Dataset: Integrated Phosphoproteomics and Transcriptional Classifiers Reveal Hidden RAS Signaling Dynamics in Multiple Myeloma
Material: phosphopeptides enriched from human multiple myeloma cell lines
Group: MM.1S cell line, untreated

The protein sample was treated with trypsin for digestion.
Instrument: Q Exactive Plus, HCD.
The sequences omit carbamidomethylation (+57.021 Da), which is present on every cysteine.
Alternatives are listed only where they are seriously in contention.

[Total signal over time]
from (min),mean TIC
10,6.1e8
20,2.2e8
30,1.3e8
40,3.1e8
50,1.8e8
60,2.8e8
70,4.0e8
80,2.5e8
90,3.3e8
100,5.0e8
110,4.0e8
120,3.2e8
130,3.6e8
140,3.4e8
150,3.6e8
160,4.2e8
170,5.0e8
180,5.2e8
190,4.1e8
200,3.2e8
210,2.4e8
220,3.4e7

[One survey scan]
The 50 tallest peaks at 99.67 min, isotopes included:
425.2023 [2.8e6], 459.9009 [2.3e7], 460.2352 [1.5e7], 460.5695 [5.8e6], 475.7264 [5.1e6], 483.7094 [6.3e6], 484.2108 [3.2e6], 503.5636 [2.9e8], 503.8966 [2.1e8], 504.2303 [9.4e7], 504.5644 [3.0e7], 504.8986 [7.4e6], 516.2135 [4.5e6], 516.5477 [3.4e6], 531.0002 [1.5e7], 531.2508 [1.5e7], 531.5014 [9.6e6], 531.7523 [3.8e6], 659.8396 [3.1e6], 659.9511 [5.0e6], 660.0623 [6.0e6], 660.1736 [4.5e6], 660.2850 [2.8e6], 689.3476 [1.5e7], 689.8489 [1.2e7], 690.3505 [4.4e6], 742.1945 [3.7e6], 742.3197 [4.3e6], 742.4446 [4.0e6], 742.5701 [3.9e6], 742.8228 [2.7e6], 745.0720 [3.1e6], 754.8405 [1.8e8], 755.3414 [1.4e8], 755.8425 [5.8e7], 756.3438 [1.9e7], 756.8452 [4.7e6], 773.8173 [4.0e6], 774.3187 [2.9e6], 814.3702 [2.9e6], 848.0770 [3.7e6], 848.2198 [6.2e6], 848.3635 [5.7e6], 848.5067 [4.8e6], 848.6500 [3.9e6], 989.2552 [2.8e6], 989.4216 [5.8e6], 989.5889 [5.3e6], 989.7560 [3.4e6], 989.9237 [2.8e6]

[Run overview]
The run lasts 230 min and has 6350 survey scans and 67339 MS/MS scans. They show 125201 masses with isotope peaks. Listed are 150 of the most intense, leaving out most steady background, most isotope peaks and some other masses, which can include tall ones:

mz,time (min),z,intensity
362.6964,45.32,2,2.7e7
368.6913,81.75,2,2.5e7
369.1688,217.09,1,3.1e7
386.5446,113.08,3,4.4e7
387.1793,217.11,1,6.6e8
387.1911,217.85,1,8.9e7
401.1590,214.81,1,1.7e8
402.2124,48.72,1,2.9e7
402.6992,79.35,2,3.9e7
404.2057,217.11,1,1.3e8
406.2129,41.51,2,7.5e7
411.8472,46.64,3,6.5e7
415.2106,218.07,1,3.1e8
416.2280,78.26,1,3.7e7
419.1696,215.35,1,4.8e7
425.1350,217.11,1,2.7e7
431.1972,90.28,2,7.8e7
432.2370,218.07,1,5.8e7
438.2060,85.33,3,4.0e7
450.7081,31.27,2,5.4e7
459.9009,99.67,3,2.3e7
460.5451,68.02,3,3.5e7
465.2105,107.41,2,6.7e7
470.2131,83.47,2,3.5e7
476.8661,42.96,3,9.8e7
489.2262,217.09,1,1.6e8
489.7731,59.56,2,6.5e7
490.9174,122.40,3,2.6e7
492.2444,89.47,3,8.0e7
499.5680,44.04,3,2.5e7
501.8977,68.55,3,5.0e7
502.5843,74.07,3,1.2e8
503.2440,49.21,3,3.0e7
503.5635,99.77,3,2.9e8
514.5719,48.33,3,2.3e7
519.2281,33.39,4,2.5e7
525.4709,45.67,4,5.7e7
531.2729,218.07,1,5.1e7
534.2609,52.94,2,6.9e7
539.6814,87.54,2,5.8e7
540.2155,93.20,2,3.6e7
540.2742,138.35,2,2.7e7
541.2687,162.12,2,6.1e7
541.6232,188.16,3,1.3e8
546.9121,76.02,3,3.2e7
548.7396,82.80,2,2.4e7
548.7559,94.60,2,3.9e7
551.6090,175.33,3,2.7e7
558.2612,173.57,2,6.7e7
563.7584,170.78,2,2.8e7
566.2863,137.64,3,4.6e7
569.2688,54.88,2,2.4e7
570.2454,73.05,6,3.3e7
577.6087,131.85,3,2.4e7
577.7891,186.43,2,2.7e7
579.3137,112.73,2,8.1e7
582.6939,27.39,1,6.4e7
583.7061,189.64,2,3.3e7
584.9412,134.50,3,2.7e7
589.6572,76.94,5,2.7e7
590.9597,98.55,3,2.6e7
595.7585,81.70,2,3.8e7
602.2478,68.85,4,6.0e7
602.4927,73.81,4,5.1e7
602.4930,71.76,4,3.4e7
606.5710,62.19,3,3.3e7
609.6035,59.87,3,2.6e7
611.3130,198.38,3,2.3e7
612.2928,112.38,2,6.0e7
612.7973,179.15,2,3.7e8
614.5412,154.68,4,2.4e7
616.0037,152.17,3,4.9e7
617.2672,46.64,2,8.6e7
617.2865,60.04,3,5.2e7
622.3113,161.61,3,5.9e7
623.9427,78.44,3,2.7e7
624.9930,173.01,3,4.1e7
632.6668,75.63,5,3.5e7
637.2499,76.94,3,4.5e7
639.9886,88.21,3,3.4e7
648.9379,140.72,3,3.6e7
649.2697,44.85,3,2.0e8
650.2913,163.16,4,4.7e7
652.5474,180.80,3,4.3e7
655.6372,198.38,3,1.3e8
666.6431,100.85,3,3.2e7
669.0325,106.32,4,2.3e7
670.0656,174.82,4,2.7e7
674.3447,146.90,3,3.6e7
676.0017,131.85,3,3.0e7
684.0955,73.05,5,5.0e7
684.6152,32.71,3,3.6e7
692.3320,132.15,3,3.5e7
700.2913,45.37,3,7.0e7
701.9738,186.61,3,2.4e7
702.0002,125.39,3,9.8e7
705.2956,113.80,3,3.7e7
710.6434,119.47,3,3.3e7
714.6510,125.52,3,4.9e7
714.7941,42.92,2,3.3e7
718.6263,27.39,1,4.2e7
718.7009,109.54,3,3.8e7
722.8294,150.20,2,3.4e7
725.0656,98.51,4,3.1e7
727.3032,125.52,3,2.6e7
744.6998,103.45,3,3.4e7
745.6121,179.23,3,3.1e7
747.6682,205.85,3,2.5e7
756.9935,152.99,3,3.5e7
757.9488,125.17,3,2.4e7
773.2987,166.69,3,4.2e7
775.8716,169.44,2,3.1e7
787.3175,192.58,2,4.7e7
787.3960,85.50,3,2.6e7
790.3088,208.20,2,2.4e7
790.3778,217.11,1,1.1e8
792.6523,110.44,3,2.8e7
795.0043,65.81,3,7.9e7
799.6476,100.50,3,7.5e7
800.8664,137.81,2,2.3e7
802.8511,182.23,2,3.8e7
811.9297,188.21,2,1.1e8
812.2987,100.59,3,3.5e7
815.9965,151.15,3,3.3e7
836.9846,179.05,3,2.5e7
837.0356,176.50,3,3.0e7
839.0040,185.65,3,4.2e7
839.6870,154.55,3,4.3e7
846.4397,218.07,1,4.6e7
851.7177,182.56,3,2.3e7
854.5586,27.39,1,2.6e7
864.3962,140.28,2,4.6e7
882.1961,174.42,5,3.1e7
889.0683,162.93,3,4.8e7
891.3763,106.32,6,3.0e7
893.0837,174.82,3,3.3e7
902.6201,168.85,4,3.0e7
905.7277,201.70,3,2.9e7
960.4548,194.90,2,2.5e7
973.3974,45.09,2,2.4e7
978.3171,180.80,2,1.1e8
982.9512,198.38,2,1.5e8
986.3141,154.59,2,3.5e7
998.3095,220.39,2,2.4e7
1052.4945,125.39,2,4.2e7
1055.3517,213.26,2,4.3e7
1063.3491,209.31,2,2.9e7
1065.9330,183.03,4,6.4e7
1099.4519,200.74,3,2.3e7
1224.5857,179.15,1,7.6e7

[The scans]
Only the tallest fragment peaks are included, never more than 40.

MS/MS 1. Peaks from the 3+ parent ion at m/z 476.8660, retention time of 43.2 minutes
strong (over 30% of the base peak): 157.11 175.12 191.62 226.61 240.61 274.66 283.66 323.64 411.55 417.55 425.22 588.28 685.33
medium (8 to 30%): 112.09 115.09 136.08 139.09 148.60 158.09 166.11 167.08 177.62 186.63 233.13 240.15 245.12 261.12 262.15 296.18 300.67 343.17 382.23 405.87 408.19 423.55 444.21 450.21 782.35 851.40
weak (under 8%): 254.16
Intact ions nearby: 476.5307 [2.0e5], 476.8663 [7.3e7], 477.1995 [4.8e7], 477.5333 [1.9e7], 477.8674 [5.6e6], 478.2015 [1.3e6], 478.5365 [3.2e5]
Peaks accounted for: 175.12 is y1 | 262.15 is y2 | 425.22 is y3 | 588.28 is y4 | 685.33 is y5 | 343.17 is y5^2+ | 157.11 is b2^2+ | 240.61 is b3^2+ | 158.09 is y1-NH3 | 245.12 is y2-NH3 | 408.19 is y3-NH3 | 851.40 is y7-H3PO4 | 296.18 is b2-NH3 | 148.60 is b2-NH3^2+ | 382.23 is b3-H3PO4 | 191.62 is b3-H3PO4^2+ | 240.15 is b4-H3PO4^2+ | 323.64 is b5-H3PO4^2+ | 444.21 is precursor-H3PO4^3+ | 233.13 is int(PY-CO) | 261.12 is int(PY) | 112.09 is imm(R-NH3) | 136.08 is imm(Y)
Proposed sequence: RRS(ph)PS(ph)PYYSR
Match confidence: 99%
Alternative assignments: none in contention
From: Transformer-2 protein homolog alpha (TRA2A, Q13595) (or a close relative)

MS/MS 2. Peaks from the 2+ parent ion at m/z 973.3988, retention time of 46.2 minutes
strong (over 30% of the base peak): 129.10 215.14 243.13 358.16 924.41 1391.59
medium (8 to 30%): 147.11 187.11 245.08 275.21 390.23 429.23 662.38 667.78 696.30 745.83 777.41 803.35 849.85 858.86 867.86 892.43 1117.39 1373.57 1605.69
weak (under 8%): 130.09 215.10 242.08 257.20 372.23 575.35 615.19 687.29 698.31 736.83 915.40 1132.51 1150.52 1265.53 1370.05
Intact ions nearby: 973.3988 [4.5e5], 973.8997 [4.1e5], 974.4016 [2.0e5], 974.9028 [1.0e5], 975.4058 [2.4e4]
Peaks accounted for: 147.11 is y1 | 275.21 is y2 | 390.23 is y3 | 575.35 is y5 | 662.38 is y6 | 777.41 is y7 | 892.43 is y8 | 1150.52 is y10 | 243.13 is b2 | 358.16 is b3 | 129.10 is y1-H2O | 130.09 is y1-NH3 | 257.20 is y2-H2O | 372.23 is y3-H2O | 1132.51 is y10-H2O | 667.78 is y12-H3PO4^2+ | 1391.59 is y13-H3PO4 | 696.30 is y13-H3PO4^2+ | 745.83 is y14-H3PO4^2+ | 1605.69 is y15-H3PO4 | 803.35 is y15-H3PO4^2+ | 215.14 is a2 | 924.41 is precursor-H3PO4^2+ | 187.11 is int(DV-CO) | 215.10 is int(DV) | 245.08 is int(ED)
Proposed sequence: IEDVGS(ph)DEEDDSGKDKK
Match confidence: 99%
Alternative assignments: none in contention
From: Heat shock protein HSP 90-beta (HSP90AB1, P08238) (or a close relative)

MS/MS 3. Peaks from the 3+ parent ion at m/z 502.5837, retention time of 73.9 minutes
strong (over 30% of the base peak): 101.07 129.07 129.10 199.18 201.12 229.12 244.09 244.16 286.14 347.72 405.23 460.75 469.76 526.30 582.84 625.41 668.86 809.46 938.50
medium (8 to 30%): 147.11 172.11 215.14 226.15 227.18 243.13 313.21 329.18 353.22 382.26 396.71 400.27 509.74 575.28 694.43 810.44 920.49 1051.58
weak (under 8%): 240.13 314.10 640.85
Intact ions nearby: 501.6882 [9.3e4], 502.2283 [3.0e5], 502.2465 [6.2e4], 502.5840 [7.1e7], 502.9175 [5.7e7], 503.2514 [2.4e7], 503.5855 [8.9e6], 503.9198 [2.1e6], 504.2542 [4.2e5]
Peaks accounted for: 147.11 is y1 | 244.16 is y2 | 400.27 is y3 | 625.41 is y5 | 313.21 is y5^2+ | 396.71 is y6^2+ | 575.28 is y9^2+ | 129.07 is b2 | 244.09 is b3 | 129.10 is y1-H2O | 226.15 is y2-H2O | 382.26 is y3-H2O | 694.43 is y6-H3PO4 | 347.72 is y6-H3PO4^2+ | 809.46 is y7-H3PO4 | 405.23 is y7-H3PO4^2+ | 938.50 is y8-H3PO4 | 469.76 is y8-H3PO4^2+ | 509.74 is y8-H2O^2+ | 526.30 is y9-H3PO4^2+ | 582.84 is y10-H3PO4^2+ | 668.86 is y12-H3PO4^2+ | 101.07 is a2 | 199.18 is int(LL-CO) | 201.12 is int(DL-CO) | 215.14 is int(LE-CO) | 227.18 is int(LL) | 229.12 is int(DL) | 243.13 is int(LE) | 286.14 is int(GDL)
Proposed sequence: AGDLLEDS(ph)PKRPK
Match confidence: 99%
Alternative assignments: none in contention
From: Hepatoma-derived growth factor (HDGF, P51858)

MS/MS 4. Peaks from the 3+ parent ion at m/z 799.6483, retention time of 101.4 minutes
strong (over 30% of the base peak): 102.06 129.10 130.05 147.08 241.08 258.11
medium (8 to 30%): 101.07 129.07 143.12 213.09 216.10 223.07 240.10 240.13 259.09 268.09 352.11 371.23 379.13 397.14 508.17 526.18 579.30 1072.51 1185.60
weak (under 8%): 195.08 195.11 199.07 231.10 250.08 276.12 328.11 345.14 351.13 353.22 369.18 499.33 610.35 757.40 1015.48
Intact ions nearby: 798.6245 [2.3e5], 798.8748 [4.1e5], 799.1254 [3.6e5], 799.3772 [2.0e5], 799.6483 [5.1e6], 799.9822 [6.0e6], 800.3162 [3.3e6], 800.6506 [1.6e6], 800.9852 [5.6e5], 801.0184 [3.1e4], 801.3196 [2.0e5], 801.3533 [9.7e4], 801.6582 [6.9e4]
Peaks accounted for: 147.08 is y1 | 276.12 is y2 | 371.23 is b3 | 499.33 is b4 | 1072.51 is b9 | 1185.60 is b10 | 129.07 is y1-H2O | 130.05 is y1-NH3 | 258.11 is y2-H2O | 259.09 is y2-NH3 | 353.22 is b3-H2O | 610.35 is b5-H2O | 345.14 is int(QES) | 101.07 is imm(Q) | 102.06 is imm(E)
Proposed sequence: KLEKEEEEGIS(ph)QESS(ph)EEEQ
Match confidence: 35%
Alternative assignments: KLEKEEEEGIS(ph)QES(ph)SEEEQ, probability 30%; KLEKEEEEGISQES(ph)S(ph)EEEQ, probability 20%
From: High mobility group protein HMG-I/HMG-Y (HMGA1, P17096)

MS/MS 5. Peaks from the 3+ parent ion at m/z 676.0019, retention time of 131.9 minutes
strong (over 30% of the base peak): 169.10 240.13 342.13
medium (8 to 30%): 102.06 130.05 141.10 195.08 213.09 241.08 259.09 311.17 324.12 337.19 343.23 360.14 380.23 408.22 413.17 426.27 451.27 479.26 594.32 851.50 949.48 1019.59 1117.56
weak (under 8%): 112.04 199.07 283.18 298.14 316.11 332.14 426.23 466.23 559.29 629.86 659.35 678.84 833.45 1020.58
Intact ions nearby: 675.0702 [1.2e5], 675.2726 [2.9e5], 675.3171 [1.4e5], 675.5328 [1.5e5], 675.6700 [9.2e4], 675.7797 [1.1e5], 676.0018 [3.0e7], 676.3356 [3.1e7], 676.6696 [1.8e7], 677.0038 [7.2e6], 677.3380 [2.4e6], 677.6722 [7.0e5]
Peaks accounted for: 343.23 is y3 | 949.48 is y8 | 1117.56 is y10 | 559.29 is y10^2+ | 678.84 is y13^2+ | 130.05 is b1 | 259.09 is b2 | 360.14 is b3 | 426.27 is y4-H3PO4 | 851.50 is y8-H3PO4 | 466.23 is y8-H2O^2+ | 1019.59 is y10-H3PO4 | 629.86 is y13-H3PO4^2+ | 241.08 is b2-H2O | 342.13 is b3-H2O | 413.17 is b4-H2O | 102.06 is a1 | 332.14 is a3 | 141.10 is int(AP-CO) | 169.10 is int(AP) | 240.13 is int(APA) | 298.14 is int(PAE) | 311.17 is int(APAA) | 337.19 is int(PAAP) | 408.22 is int(PAAPA) | 479.26 is int(PAAPAA) | 594.32 is int(PAPAEK)
Proposed sequence: (ac)-SETAPAAPAAPAPAEKT(ph)PVK
Match confidence: 90%
Alternative assignments: none in contention
From: Histone H1.4 (H1-4, P10412)

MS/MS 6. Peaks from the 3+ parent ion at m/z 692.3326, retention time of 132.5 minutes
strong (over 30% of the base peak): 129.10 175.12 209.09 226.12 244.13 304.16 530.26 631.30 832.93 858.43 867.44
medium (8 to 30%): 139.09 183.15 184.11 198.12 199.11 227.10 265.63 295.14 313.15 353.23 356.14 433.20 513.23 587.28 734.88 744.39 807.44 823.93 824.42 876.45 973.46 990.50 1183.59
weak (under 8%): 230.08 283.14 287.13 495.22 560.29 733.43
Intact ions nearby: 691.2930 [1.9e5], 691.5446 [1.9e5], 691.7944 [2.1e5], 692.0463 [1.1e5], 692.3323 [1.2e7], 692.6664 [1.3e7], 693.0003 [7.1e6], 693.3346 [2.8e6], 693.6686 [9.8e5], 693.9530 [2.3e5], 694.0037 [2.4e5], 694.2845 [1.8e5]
Peaks accounted for: 175.12 is y1 | 304.16 is y2 | 433.20 is y3 | 530.26 is y4 | 265.63 is y4^2+ | 631.30 is y5 | 744.39 is y6 | 858.43 is y7 | 973.46 is y8 | 1183.59 is y10 | 734.88 is y12^2+ | 832.93 is y14^2+ | 244.13 is b2 | 495.22 is b8^2+ | 287.13 is y2-NH3 | 513.23 is y4-NH3 | 823.93 is y14-H2O^2+ | 824.42 is y14-NH3^2+ | 867.44 is y15-H3PO4^2+ | 226.12 is b2-H2O | 227.10 is b2-NH3 | 313.15 is b3-H3PO4 | 560.29 is b10-H3PO4^2+ | 199.11 is int(TP) | 230.08 is int(DN) | 353.23 is int(PVR) | 356.14 is int(PEE)
Proposed sequence: DKS(ph)PVREPIDNLTPEER
Match confidence: 99%
Alternative assignments: none in contention
From: RNA-binding protein 39 (RBM39, Q14498)

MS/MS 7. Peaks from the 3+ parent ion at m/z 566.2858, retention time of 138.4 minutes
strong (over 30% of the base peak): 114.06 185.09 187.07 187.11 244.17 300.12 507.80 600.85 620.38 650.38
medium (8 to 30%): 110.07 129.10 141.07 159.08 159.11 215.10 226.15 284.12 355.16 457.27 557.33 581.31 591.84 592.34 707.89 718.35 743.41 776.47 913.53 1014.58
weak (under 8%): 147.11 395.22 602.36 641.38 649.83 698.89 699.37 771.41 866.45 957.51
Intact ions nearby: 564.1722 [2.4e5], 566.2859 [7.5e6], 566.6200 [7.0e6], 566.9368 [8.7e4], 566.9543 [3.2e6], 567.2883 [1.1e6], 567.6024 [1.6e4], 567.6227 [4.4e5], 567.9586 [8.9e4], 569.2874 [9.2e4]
Peaks accounted for: 147.11 is y1 | 244.17 is y2 | 718.35 is y6 | 649.83 is y11^2+ | 699.37 is y12^2+ | 114.06 is b1 | 185.09 is b2 | 300.12 is b3 | 129.10 is y1-H2O | 226.15 is y2-H2O | 620.38 is y6-H3PO4 | 776.47 is y7-H3PO4 | 913.53 is y8-H3PO4 | 457.27 is y8-H3PO4^2+ | 1014.58 is y9-H3PO4 | 507.80 is y9-H3PO4^2+ | 557.33 is y10-H3PO4^2+ | 600.85 is y11-H3PO4^2+ | 650.38 is y12-H3PO4^2+ | 707.89 is y13-H3PO4^2+ | 743.41 is y14-H3PO4^2+ | 159.08 is int(AD-CO) | 159.11 is int(VS-CO) | 187.07 is int(AD) | 187.11 is int(VS) | 215.10 is int(DV) | 395.22 is int(THR) | 110.07 is imm(H)
Proposed sequence: (ac)-AADVSVTHRPPLS(ph)PK
Match confidence: 99%
Alternative assignments: none in contention
From: Isoform 2 of Ribonucleoprotein PTB-binding 1 (RAVER1, Q8IY67-2) (or a close relative)

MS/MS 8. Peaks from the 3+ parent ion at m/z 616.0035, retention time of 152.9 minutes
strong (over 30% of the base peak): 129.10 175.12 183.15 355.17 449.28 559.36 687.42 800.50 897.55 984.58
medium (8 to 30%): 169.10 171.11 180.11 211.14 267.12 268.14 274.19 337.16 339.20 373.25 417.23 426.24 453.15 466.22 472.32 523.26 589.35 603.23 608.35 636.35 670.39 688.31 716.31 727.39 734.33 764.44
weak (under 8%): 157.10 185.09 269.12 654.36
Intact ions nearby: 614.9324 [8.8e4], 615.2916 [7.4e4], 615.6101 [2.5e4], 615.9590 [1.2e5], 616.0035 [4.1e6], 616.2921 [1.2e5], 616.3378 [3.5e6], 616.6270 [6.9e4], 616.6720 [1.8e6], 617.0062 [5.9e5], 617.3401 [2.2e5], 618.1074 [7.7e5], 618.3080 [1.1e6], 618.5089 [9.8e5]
Peaks accounted for: 175.12 is y1 | 274.19 is y2 | 373.25 is y3 | 472.32 is y4 | 559.36 is y5 | 687.42 is y6 | 800.50 is y7 | 897.55 is y8 | 449.28 is y8^2+ | 984.58 is y9 | 453.15 is b3 | 734.33 is b6 | 670.39 is y6-NH3 | 268.14 is b2-H2O | 269.12 is b2-NH3 | 355.17 is b3-H3PO4 | 523.26 is b5-H3PO4 | 603.23 is b5-H2O | 636.35 is b6-H3PO4 | 716.31 is b6-H2O | 764.44 is b7-H3PO4 | 426.24 is b8-H3PO4^2+ | 466.22 is b8-H2O^2+ | 157.10 is int(SP-CO) | 169.10 is int(PA) | 183.15 is int(PL-CO) | 185.09 is int(SP) | 211.14 is int(PL) | 339.20 is int(PLQ)
Proposed sequence: ERS(ph)PALKSPLQSVVVR
Match confidence: 99%
Alternative assignments: none in contention
From: Thyroid hormone receptor-associated protein 3 (THRAP3, Q9Y2W1)

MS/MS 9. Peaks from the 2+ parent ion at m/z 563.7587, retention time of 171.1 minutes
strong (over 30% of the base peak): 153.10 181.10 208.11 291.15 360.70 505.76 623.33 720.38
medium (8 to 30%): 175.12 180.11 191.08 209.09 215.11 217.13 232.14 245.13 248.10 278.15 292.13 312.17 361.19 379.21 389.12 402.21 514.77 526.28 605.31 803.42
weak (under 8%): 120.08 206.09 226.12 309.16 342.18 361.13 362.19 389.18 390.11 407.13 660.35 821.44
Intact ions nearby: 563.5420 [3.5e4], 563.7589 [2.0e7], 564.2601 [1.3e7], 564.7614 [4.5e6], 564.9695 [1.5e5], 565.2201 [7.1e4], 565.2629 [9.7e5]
Peaks accounted for: 175.12 is y1 | 232.14 is y2 | 379.21 is y3 | 526.28 is y4 | 623.33 is y5 | 312.17 is y5^2+ | 720.38 is y6 | 360.70 is y6^2+ | 226.12 is b2 | 407.13 is b3 | 215.11 is y2-NH3 | 362.19 is y3-NH3 | 803.42 is y7-H3PO4 | 402.21 is y7-H3PO4^2+ | 208.11 is b2-H2O | 209.09 is b2-NH3 | 309.16 is b3-H3PO4 | 389.12 is b3-H2O | 390.11 is b3-NH3 | 514.77 is precursor-H3PO4^2+ | 217.13 is int(PF-CO) | 245.13 is int(PF) | 342.18 is int(PPF) | 120.08 is imm(F)
Proposed sequence: QPT(ph)PPFFGR
Match confidence: 99%
Alternative assignments: none in contention
From: RNA-binding protein 14 (RBM14, Q96PK6)

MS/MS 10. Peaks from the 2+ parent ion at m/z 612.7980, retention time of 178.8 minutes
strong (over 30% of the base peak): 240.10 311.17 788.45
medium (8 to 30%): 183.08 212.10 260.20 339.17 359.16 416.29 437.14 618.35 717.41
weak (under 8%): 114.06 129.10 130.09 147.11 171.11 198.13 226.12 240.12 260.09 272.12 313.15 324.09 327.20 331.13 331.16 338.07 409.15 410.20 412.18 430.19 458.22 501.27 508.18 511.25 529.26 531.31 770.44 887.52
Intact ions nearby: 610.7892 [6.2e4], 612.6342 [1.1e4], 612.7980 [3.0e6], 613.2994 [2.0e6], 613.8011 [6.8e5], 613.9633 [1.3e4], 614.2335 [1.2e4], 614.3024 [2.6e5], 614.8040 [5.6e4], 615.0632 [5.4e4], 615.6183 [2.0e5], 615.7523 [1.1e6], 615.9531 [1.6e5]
Peaks accounted for: 147.11 is y1 | 260.20 is y2 | 416.29 is y4 | 531.31 is y5 | 618.35 is y6 | 717.41 is y7 | 788.45 is y8 | 887.52 is y9 | 114.06 is b1 | 338.07 is b3 | 437.14 is b4 | 508.18 is b5 | 129.10 is y1-H2O | 130.09 is y1-NH3 | 770.44 is y8-H2O | 183.08 is b2-H3PO4 | 240.10 is b3-H3PO4 | 339.17 is b4-H3PO4 | 410.20 is b5-H3PO4 | 409.15 is a4 | 171.11 is int(VA) | 260.09 is int(SDG) | 272.12 is int(DGV) | 324.09 is int(S(ph)GV) | 327.20 is int(GVAV) | 359.16 is int(VSDG)
Proposed sequence: (ac)-AS(ph)GVAVSDGVIK
Match confidence: 99%
Alternative assignments: none in contention
From: Cofilin-1 (CFL1, P23528)

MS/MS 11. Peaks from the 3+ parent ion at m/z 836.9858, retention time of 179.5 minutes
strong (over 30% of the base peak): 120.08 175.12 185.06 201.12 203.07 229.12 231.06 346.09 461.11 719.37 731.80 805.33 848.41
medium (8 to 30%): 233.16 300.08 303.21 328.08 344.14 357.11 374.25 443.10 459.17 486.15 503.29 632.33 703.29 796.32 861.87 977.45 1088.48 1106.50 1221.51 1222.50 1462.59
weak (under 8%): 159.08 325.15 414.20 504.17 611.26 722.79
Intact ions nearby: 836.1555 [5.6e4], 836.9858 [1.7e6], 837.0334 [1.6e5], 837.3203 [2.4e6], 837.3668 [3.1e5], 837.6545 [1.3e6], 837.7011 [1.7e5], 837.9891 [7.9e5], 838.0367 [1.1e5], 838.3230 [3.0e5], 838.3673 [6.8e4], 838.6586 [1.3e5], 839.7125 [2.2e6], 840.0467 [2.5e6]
Peaks accounted for: 175.12 is y1 | 303.21 is y2 | 374.25 is y3 | 503.29 is y4 | 632.33 is y5 | 719.37 is y6 | 848.41 is y7 | 977.45 is y8 | 1106.50 is y9 | 1221.51 is y10 | 611.26 is y10^2+ | 231.06 is b2 | 346.09 is b3 | 461.11 is b4 | 1088.48 is y9-H2O | 703.29 is y12-H3PO4^2+ | 1462.59 is y13-H3PO4 | 731.80 is y13-H3PO4^2+ | 805.33 is y14-H3PO4^2+ | 861.87 is y15-H3PO4^2+ | 328.08 is b3-H2O | 443.10 is b4-H2O | 203.07 is a2 | 201.12 is int(DI-CO) | 229.12 is int(DI) | 344.14 is int(DDI) | 459.17 is int(DDDI) | 120.08 is imm(F)
Proposed sequence: DDDDIDLFGS(ph)DDEEESEEAKR
Match confidence: 99%
Alternative assignments: none in contention
From: Elongation factor 1-beta (EEF1B2, P24534)

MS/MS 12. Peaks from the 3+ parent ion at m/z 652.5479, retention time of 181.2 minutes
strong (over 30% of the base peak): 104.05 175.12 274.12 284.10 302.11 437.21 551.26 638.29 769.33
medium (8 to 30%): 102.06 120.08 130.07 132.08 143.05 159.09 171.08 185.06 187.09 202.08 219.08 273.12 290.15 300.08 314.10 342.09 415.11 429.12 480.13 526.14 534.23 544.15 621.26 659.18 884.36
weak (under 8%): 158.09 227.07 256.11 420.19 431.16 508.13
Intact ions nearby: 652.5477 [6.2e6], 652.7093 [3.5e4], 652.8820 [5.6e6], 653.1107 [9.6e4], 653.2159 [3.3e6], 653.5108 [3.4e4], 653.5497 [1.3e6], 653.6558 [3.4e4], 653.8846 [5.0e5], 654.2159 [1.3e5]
Peaks accounted for: 175.12 is y1 | 290.15 is y2 | 437.21 is y3 | 551.26 is y4 | 638.29 is y5 | 769.33 is y6 | 884.36 is y7 | 302.11 is b2 | 431.16 is b3 | 158.09 is y1-NH3 | 273.12 is y2-NH3 | 420.19 is y3-NH3 | 534.23 is y4-NH3 | 621.26 is y5-NH3 | 284.10 is b2-H2O | 274.12 is a2 | 202.08 is int(SN) | 219.08 is int(MS) | 102.06 is imm(E) | 104.05 is imm(M) | 120.08 is imm(F) | 159.09 is imm(W)
Proposed sequence: DWEDDS(ph)DEDMSNFDR
Match confidence: 99%
Alternative assignments: none in contention
From: Prostaglandin E synthase 3 (PTGES3, Q15185)

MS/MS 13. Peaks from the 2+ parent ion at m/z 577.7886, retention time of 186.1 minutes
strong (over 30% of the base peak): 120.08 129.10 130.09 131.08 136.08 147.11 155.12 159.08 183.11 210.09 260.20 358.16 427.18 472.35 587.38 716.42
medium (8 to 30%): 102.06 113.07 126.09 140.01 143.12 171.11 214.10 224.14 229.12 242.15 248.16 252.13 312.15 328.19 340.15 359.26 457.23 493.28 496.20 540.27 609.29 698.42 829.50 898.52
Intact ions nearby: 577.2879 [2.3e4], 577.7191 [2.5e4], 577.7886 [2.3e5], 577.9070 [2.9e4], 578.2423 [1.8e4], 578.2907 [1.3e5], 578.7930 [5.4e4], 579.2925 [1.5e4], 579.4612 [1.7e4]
Peaks accounted for: 147.11 is y1 | 260.20 is y2 | 359.26 is y3 | 472.35 is y4 | 587.38 is y5 | 716.42 is y6 | 829.50 is y7 | 159.08 is b2 | 129.10 is y1-H2O | 130.09 is y1-NH3 | 698.42 is y6-H2O | 898.52 is y8-H3PO4 | 493.28 is y9-H3PO4^2+ | 131.08 is a2 | 229.12 is int(DL) | 328.19 is int(DLV) | 340.15 is int(LED-H2O) | 358.16 is int(LED) | 457.23 is int(EDLV) | 102.06 is imm(E)
Proposed sequence: ASS(ph)LEDLVLK
Match confidence: 95%
Alternative assignments: none in contention
From: Superkiller complex protein 2 (SKIC2, Q15477)

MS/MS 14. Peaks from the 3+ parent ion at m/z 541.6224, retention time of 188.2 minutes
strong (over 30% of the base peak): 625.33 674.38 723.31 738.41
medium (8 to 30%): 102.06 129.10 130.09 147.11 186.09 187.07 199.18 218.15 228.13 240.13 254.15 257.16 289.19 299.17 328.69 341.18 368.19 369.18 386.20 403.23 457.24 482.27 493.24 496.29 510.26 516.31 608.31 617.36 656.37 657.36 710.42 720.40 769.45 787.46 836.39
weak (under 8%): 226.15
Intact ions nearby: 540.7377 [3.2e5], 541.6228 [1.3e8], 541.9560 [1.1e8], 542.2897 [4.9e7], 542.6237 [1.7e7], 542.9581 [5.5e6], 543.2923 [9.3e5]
Peaks accounted for: 147.11 is y1 | 218.15 is y2 | 289.19 is y3 | 403.23 is y4 | 516.31 is y5 | 617.36 is y6 | 674.38 is y7 | 787.46 is y8 | 257.16 is b2 | 723.31 is b6 | 836.39 is b7 | 129.10 is y1-H2O | 130.09 is y1-NH3 | 386.20 is y4-NH3 | 656.37 is y7-H2O | 328.69 is y7-H2O^2+ | 769.45 is y8-H2O | 240.13 is b2-NH3 | 496.29 is b5-H3PO4 | 625.33 is b6-H3PO4 | 738.41 is b7-H3PO4 | 186.09 is int(NA) | 187.07 is int(GE) | 228.13 is int(LN) | 299.17 is int(LNA) | 102.06 is imm(E)
Proposed sequence: KQS(ph)LGELIGTLNAAK
Match confidence: 99%
Alternative assignments: none in contention
From: Triosephosphate isomerase (TPI1, P60174)

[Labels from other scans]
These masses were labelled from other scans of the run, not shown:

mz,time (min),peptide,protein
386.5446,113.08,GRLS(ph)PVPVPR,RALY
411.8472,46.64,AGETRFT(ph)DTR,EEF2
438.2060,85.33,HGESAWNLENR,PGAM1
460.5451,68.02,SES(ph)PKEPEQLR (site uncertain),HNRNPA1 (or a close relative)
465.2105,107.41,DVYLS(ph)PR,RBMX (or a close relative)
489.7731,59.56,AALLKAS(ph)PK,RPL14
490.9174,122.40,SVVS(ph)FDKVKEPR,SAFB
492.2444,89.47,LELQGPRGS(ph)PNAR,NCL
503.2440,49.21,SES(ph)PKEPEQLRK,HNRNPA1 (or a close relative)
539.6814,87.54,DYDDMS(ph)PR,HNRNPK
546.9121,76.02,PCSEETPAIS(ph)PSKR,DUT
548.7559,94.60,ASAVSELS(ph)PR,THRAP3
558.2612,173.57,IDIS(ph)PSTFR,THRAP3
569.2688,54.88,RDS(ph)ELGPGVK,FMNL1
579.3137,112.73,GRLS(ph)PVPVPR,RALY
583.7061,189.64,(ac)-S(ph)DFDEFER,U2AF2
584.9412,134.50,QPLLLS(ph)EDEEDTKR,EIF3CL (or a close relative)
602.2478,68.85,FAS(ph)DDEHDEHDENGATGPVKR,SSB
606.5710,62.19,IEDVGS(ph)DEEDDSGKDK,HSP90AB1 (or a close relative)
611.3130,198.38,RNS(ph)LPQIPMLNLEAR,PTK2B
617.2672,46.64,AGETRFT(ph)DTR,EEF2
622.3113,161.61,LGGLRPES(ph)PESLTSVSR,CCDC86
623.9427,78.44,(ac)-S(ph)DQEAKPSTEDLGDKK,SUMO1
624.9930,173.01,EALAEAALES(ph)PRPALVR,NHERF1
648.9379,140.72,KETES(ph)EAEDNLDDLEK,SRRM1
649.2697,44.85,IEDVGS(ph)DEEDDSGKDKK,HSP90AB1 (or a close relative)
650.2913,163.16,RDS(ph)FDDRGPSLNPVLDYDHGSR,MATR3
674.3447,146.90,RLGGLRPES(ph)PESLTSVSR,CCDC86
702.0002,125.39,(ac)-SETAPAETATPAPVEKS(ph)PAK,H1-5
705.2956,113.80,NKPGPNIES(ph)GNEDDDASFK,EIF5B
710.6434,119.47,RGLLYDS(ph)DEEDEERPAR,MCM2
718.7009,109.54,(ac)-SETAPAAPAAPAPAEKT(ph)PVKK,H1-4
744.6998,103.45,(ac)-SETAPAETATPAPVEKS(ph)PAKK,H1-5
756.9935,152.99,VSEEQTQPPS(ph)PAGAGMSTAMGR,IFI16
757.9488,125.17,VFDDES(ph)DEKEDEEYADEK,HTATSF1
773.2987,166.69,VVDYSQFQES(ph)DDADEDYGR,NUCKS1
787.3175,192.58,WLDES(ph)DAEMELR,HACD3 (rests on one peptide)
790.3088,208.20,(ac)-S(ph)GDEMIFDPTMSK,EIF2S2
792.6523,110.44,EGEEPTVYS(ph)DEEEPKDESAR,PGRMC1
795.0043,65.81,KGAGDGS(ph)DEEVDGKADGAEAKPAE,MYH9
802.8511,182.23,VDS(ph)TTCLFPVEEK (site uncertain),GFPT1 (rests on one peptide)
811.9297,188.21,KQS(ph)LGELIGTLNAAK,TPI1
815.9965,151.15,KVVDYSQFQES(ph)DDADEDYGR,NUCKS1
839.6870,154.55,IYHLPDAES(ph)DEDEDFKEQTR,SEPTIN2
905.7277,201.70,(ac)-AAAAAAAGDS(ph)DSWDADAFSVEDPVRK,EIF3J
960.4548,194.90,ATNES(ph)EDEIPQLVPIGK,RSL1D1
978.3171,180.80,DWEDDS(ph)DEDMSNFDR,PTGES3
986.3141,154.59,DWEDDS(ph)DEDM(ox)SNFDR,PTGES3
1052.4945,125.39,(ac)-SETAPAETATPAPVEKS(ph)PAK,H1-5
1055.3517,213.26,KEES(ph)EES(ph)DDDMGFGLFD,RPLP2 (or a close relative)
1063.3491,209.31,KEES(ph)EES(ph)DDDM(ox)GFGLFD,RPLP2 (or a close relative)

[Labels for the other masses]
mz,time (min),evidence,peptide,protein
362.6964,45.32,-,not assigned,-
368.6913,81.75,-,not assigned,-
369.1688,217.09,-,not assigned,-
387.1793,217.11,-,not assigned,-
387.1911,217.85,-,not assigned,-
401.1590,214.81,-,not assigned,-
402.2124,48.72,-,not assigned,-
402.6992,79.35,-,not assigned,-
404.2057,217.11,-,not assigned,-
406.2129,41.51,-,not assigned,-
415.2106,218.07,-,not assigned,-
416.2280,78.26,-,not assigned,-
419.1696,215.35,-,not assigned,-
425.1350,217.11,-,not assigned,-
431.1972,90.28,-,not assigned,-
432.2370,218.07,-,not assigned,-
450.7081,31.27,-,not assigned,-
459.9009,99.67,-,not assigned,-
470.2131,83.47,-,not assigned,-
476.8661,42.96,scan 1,RRS(ph)PS(ph)PYYSR,TRA2A (or a close relative)
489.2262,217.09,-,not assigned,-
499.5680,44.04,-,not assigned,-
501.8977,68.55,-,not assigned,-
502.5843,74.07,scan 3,AGDLLEDS(ph)PKRPK,HDGF
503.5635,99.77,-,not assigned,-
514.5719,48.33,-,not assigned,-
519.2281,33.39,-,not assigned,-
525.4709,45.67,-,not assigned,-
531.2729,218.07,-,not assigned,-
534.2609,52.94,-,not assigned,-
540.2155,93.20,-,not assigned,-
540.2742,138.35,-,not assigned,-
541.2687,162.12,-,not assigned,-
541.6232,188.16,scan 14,KQS(ph)LGELIGTLNAAK,TPI1
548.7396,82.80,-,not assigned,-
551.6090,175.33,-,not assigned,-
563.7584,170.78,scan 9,QPT(ph)PPFFGR,RBM14
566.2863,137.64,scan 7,(ac)-AADVSVTHRPPLS(ph)PK,RAVER1 (or a close relative)
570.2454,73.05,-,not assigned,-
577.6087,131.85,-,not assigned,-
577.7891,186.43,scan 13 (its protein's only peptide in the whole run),ASS(ph)LEDLVLK,SKIC2 (rests on one peptide)
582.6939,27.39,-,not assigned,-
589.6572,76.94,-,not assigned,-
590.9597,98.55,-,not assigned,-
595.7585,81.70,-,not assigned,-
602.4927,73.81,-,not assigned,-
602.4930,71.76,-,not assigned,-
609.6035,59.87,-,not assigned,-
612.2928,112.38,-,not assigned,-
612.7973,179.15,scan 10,(ac)-AS(ph)GVAVSDGVIK,CFL1
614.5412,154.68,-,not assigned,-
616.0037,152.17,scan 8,ERS(ph)PALKSPLQSVVVR,THRAP3
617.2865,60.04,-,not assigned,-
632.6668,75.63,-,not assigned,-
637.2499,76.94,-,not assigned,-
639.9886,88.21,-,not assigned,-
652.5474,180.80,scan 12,DWEDDS(ph)DEDMSNFDR,PTGES3
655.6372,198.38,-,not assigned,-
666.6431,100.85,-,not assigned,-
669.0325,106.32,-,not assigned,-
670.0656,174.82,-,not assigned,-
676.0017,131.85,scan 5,(ac)-SETAPAAPAAPAPAEKT(ph)PVK,H1-4
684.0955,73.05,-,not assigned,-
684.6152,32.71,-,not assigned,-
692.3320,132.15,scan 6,DKS(ph)PVREPIDNLTPEER,RBM39
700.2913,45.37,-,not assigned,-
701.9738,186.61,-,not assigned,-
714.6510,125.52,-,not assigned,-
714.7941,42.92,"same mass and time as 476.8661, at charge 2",RRS(ph)PS(ph)PYYSR,TRA2A (or a close relative)
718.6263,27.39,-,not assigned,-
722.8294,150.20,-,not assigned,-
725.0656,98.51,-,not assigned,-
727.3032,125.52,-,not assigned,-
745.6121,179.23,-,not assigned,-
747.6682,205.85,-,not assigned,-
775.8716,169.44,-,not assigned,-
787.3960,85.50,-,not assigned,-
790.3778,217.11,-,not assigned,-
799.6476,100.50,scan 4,KLEKEEEEGIS(ph)QESS(ph)EEEQ (site uncertain),HMGA1
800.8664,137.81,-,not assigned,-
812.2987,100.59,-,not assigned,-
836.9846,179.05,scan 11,DDDDIDLFGS(ph)DDEEESEEAKR,EEF1B2
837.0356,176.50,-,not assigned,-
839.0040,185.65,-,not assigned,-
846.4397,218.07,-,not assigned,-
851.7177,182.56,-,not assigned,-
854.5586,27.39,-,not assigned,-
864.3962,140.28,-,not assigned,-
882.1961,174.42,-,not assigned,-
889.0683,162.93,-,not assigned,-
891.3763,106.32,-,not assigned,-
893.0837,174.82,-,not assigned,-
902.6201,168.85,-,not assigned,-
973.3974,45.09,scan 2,IEDVGS(ph)DEEDDSGKDKK,HSP90AB1 (or a close relative)
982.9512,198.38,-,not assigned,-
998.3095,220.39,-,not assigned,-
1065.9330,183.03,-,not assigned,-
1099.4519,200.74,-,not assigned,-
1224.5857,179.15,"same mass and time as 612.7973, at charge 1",(ac)-AS(ph)GVAVSDGVIK,CFL1

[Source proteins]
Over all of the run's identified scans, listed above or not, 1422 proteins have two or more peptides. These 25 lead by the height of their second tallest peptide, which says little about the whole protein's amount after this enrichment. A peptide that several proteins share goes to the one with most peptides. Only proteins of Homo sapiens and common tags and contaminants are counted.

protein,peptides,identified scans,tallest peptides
"Calnexin (CANX, P27824)",4,119,1.9e8 6.3e7 5.9e6
"Thyroid hormone receptor-associated protein 3 (THRAP3, Q9Y2W1)",19,120,6.7e7 4.9e7 3.9e7
"Coiled-coil domain-containing protein 86 (CCDC86, Q9H6F5)",12,98,5.9e7 3.6e7 1.4e7
"Histone H1.5 (H1-5, P16401)",4,73,9.8e7 3.4e7 8.2e6
"Nuclear ubiquitous casein and cyclin-dependent kinase substrate 1 (NUCKS1, Q9H1E3)",14,148,4.2e7 3.3e7 3.9e6
"DNA replication licensing factor MCM2 (MCM2, P49736)",11,118,8.1e7 3.3e7 5.6e6
"Heat shock protein HSP 90-beta (HSP90AB1, P08238)",18,101,2.0e8 3.3e7 2.6e6
"Heterogeneous nuclear ribonucleoprotein A1 (HNRNPA1, P09651)",8,77,3.5e7 3.0e7 3.3e5
"Histone H1.4 (H1-4, P10412)",3,48,3.8e7 3.0e7 9.6e5
"Serine/arginine repetitive matrix protein 1 (SRRM1, Q8IYB3)",45,486,3.6e7 2.5e7 2.1e7
"Hepatoma-derived growth factor (HDGF, P51858)",7,76,1.2e8 2.0e7 1.2e7
"Elongation factor 2 (EEF2, P13639)",7,46,8.6e7 1.8e7 1.9e5
"Elongation factor 1-delta (EEF1D, P29692)",9,44,5.0e7 1.8e7 1.7e7
"Heterogeneous nuclear ribonucleoprotein K (HNRNPK, P61978)",7,42,5.8e7 1.8e7 3.6e6
"Histone deacetylase 2 (HDAC2, Q92769)",4,34,1.9e7 1.8e7 2.0e5
"Eukaryotic translation initiation factor 3 subunit J (EIF3J, O75822)",4,20,2.9e7 1.7e7 3.3e5
"Bcl-2-associated transcription factor 1 (BCLAF1, Q9NYF8)",37,174,2.0e7 1.6e7 1.4e7
"Matrin-3 (MATR3, P43243)",8,44,4.7e7 1.6e7 9.9e5
"Serine/arginine repetitive matrix protein 2 (SRRM2, Q9UQ35)",94,486,1.6e7 1.5e7 1.4e7
"Membrane-associated progesterone receptor component 1 (PGRMC1, O00264)",4,26,2.8e7 1.4e7 0
"FACT complex subunit SSRP1 (SSRP1, Q08945)",3,23,1.5e7 1.4e7 0
"Splicing factor U2AF 65 kDa subunit (U2AF2, P26368)",4,17,3.3e7 1.4e7 1.6e6
"Eukaryotic translation initiation factor 5B (EIF5B, O60841)",10,72,3.7e7 1.3e7 1.3e7
"Zinc finger Ran-binding domain-containing protein 2 (ZRANB2, O95218)",10,45,1.8e7 1.3e7 4.6e6
"Histone deacetylase 1 (HDAC1, Q13547)",4,27,1.7e7 1.3e7 7.7e5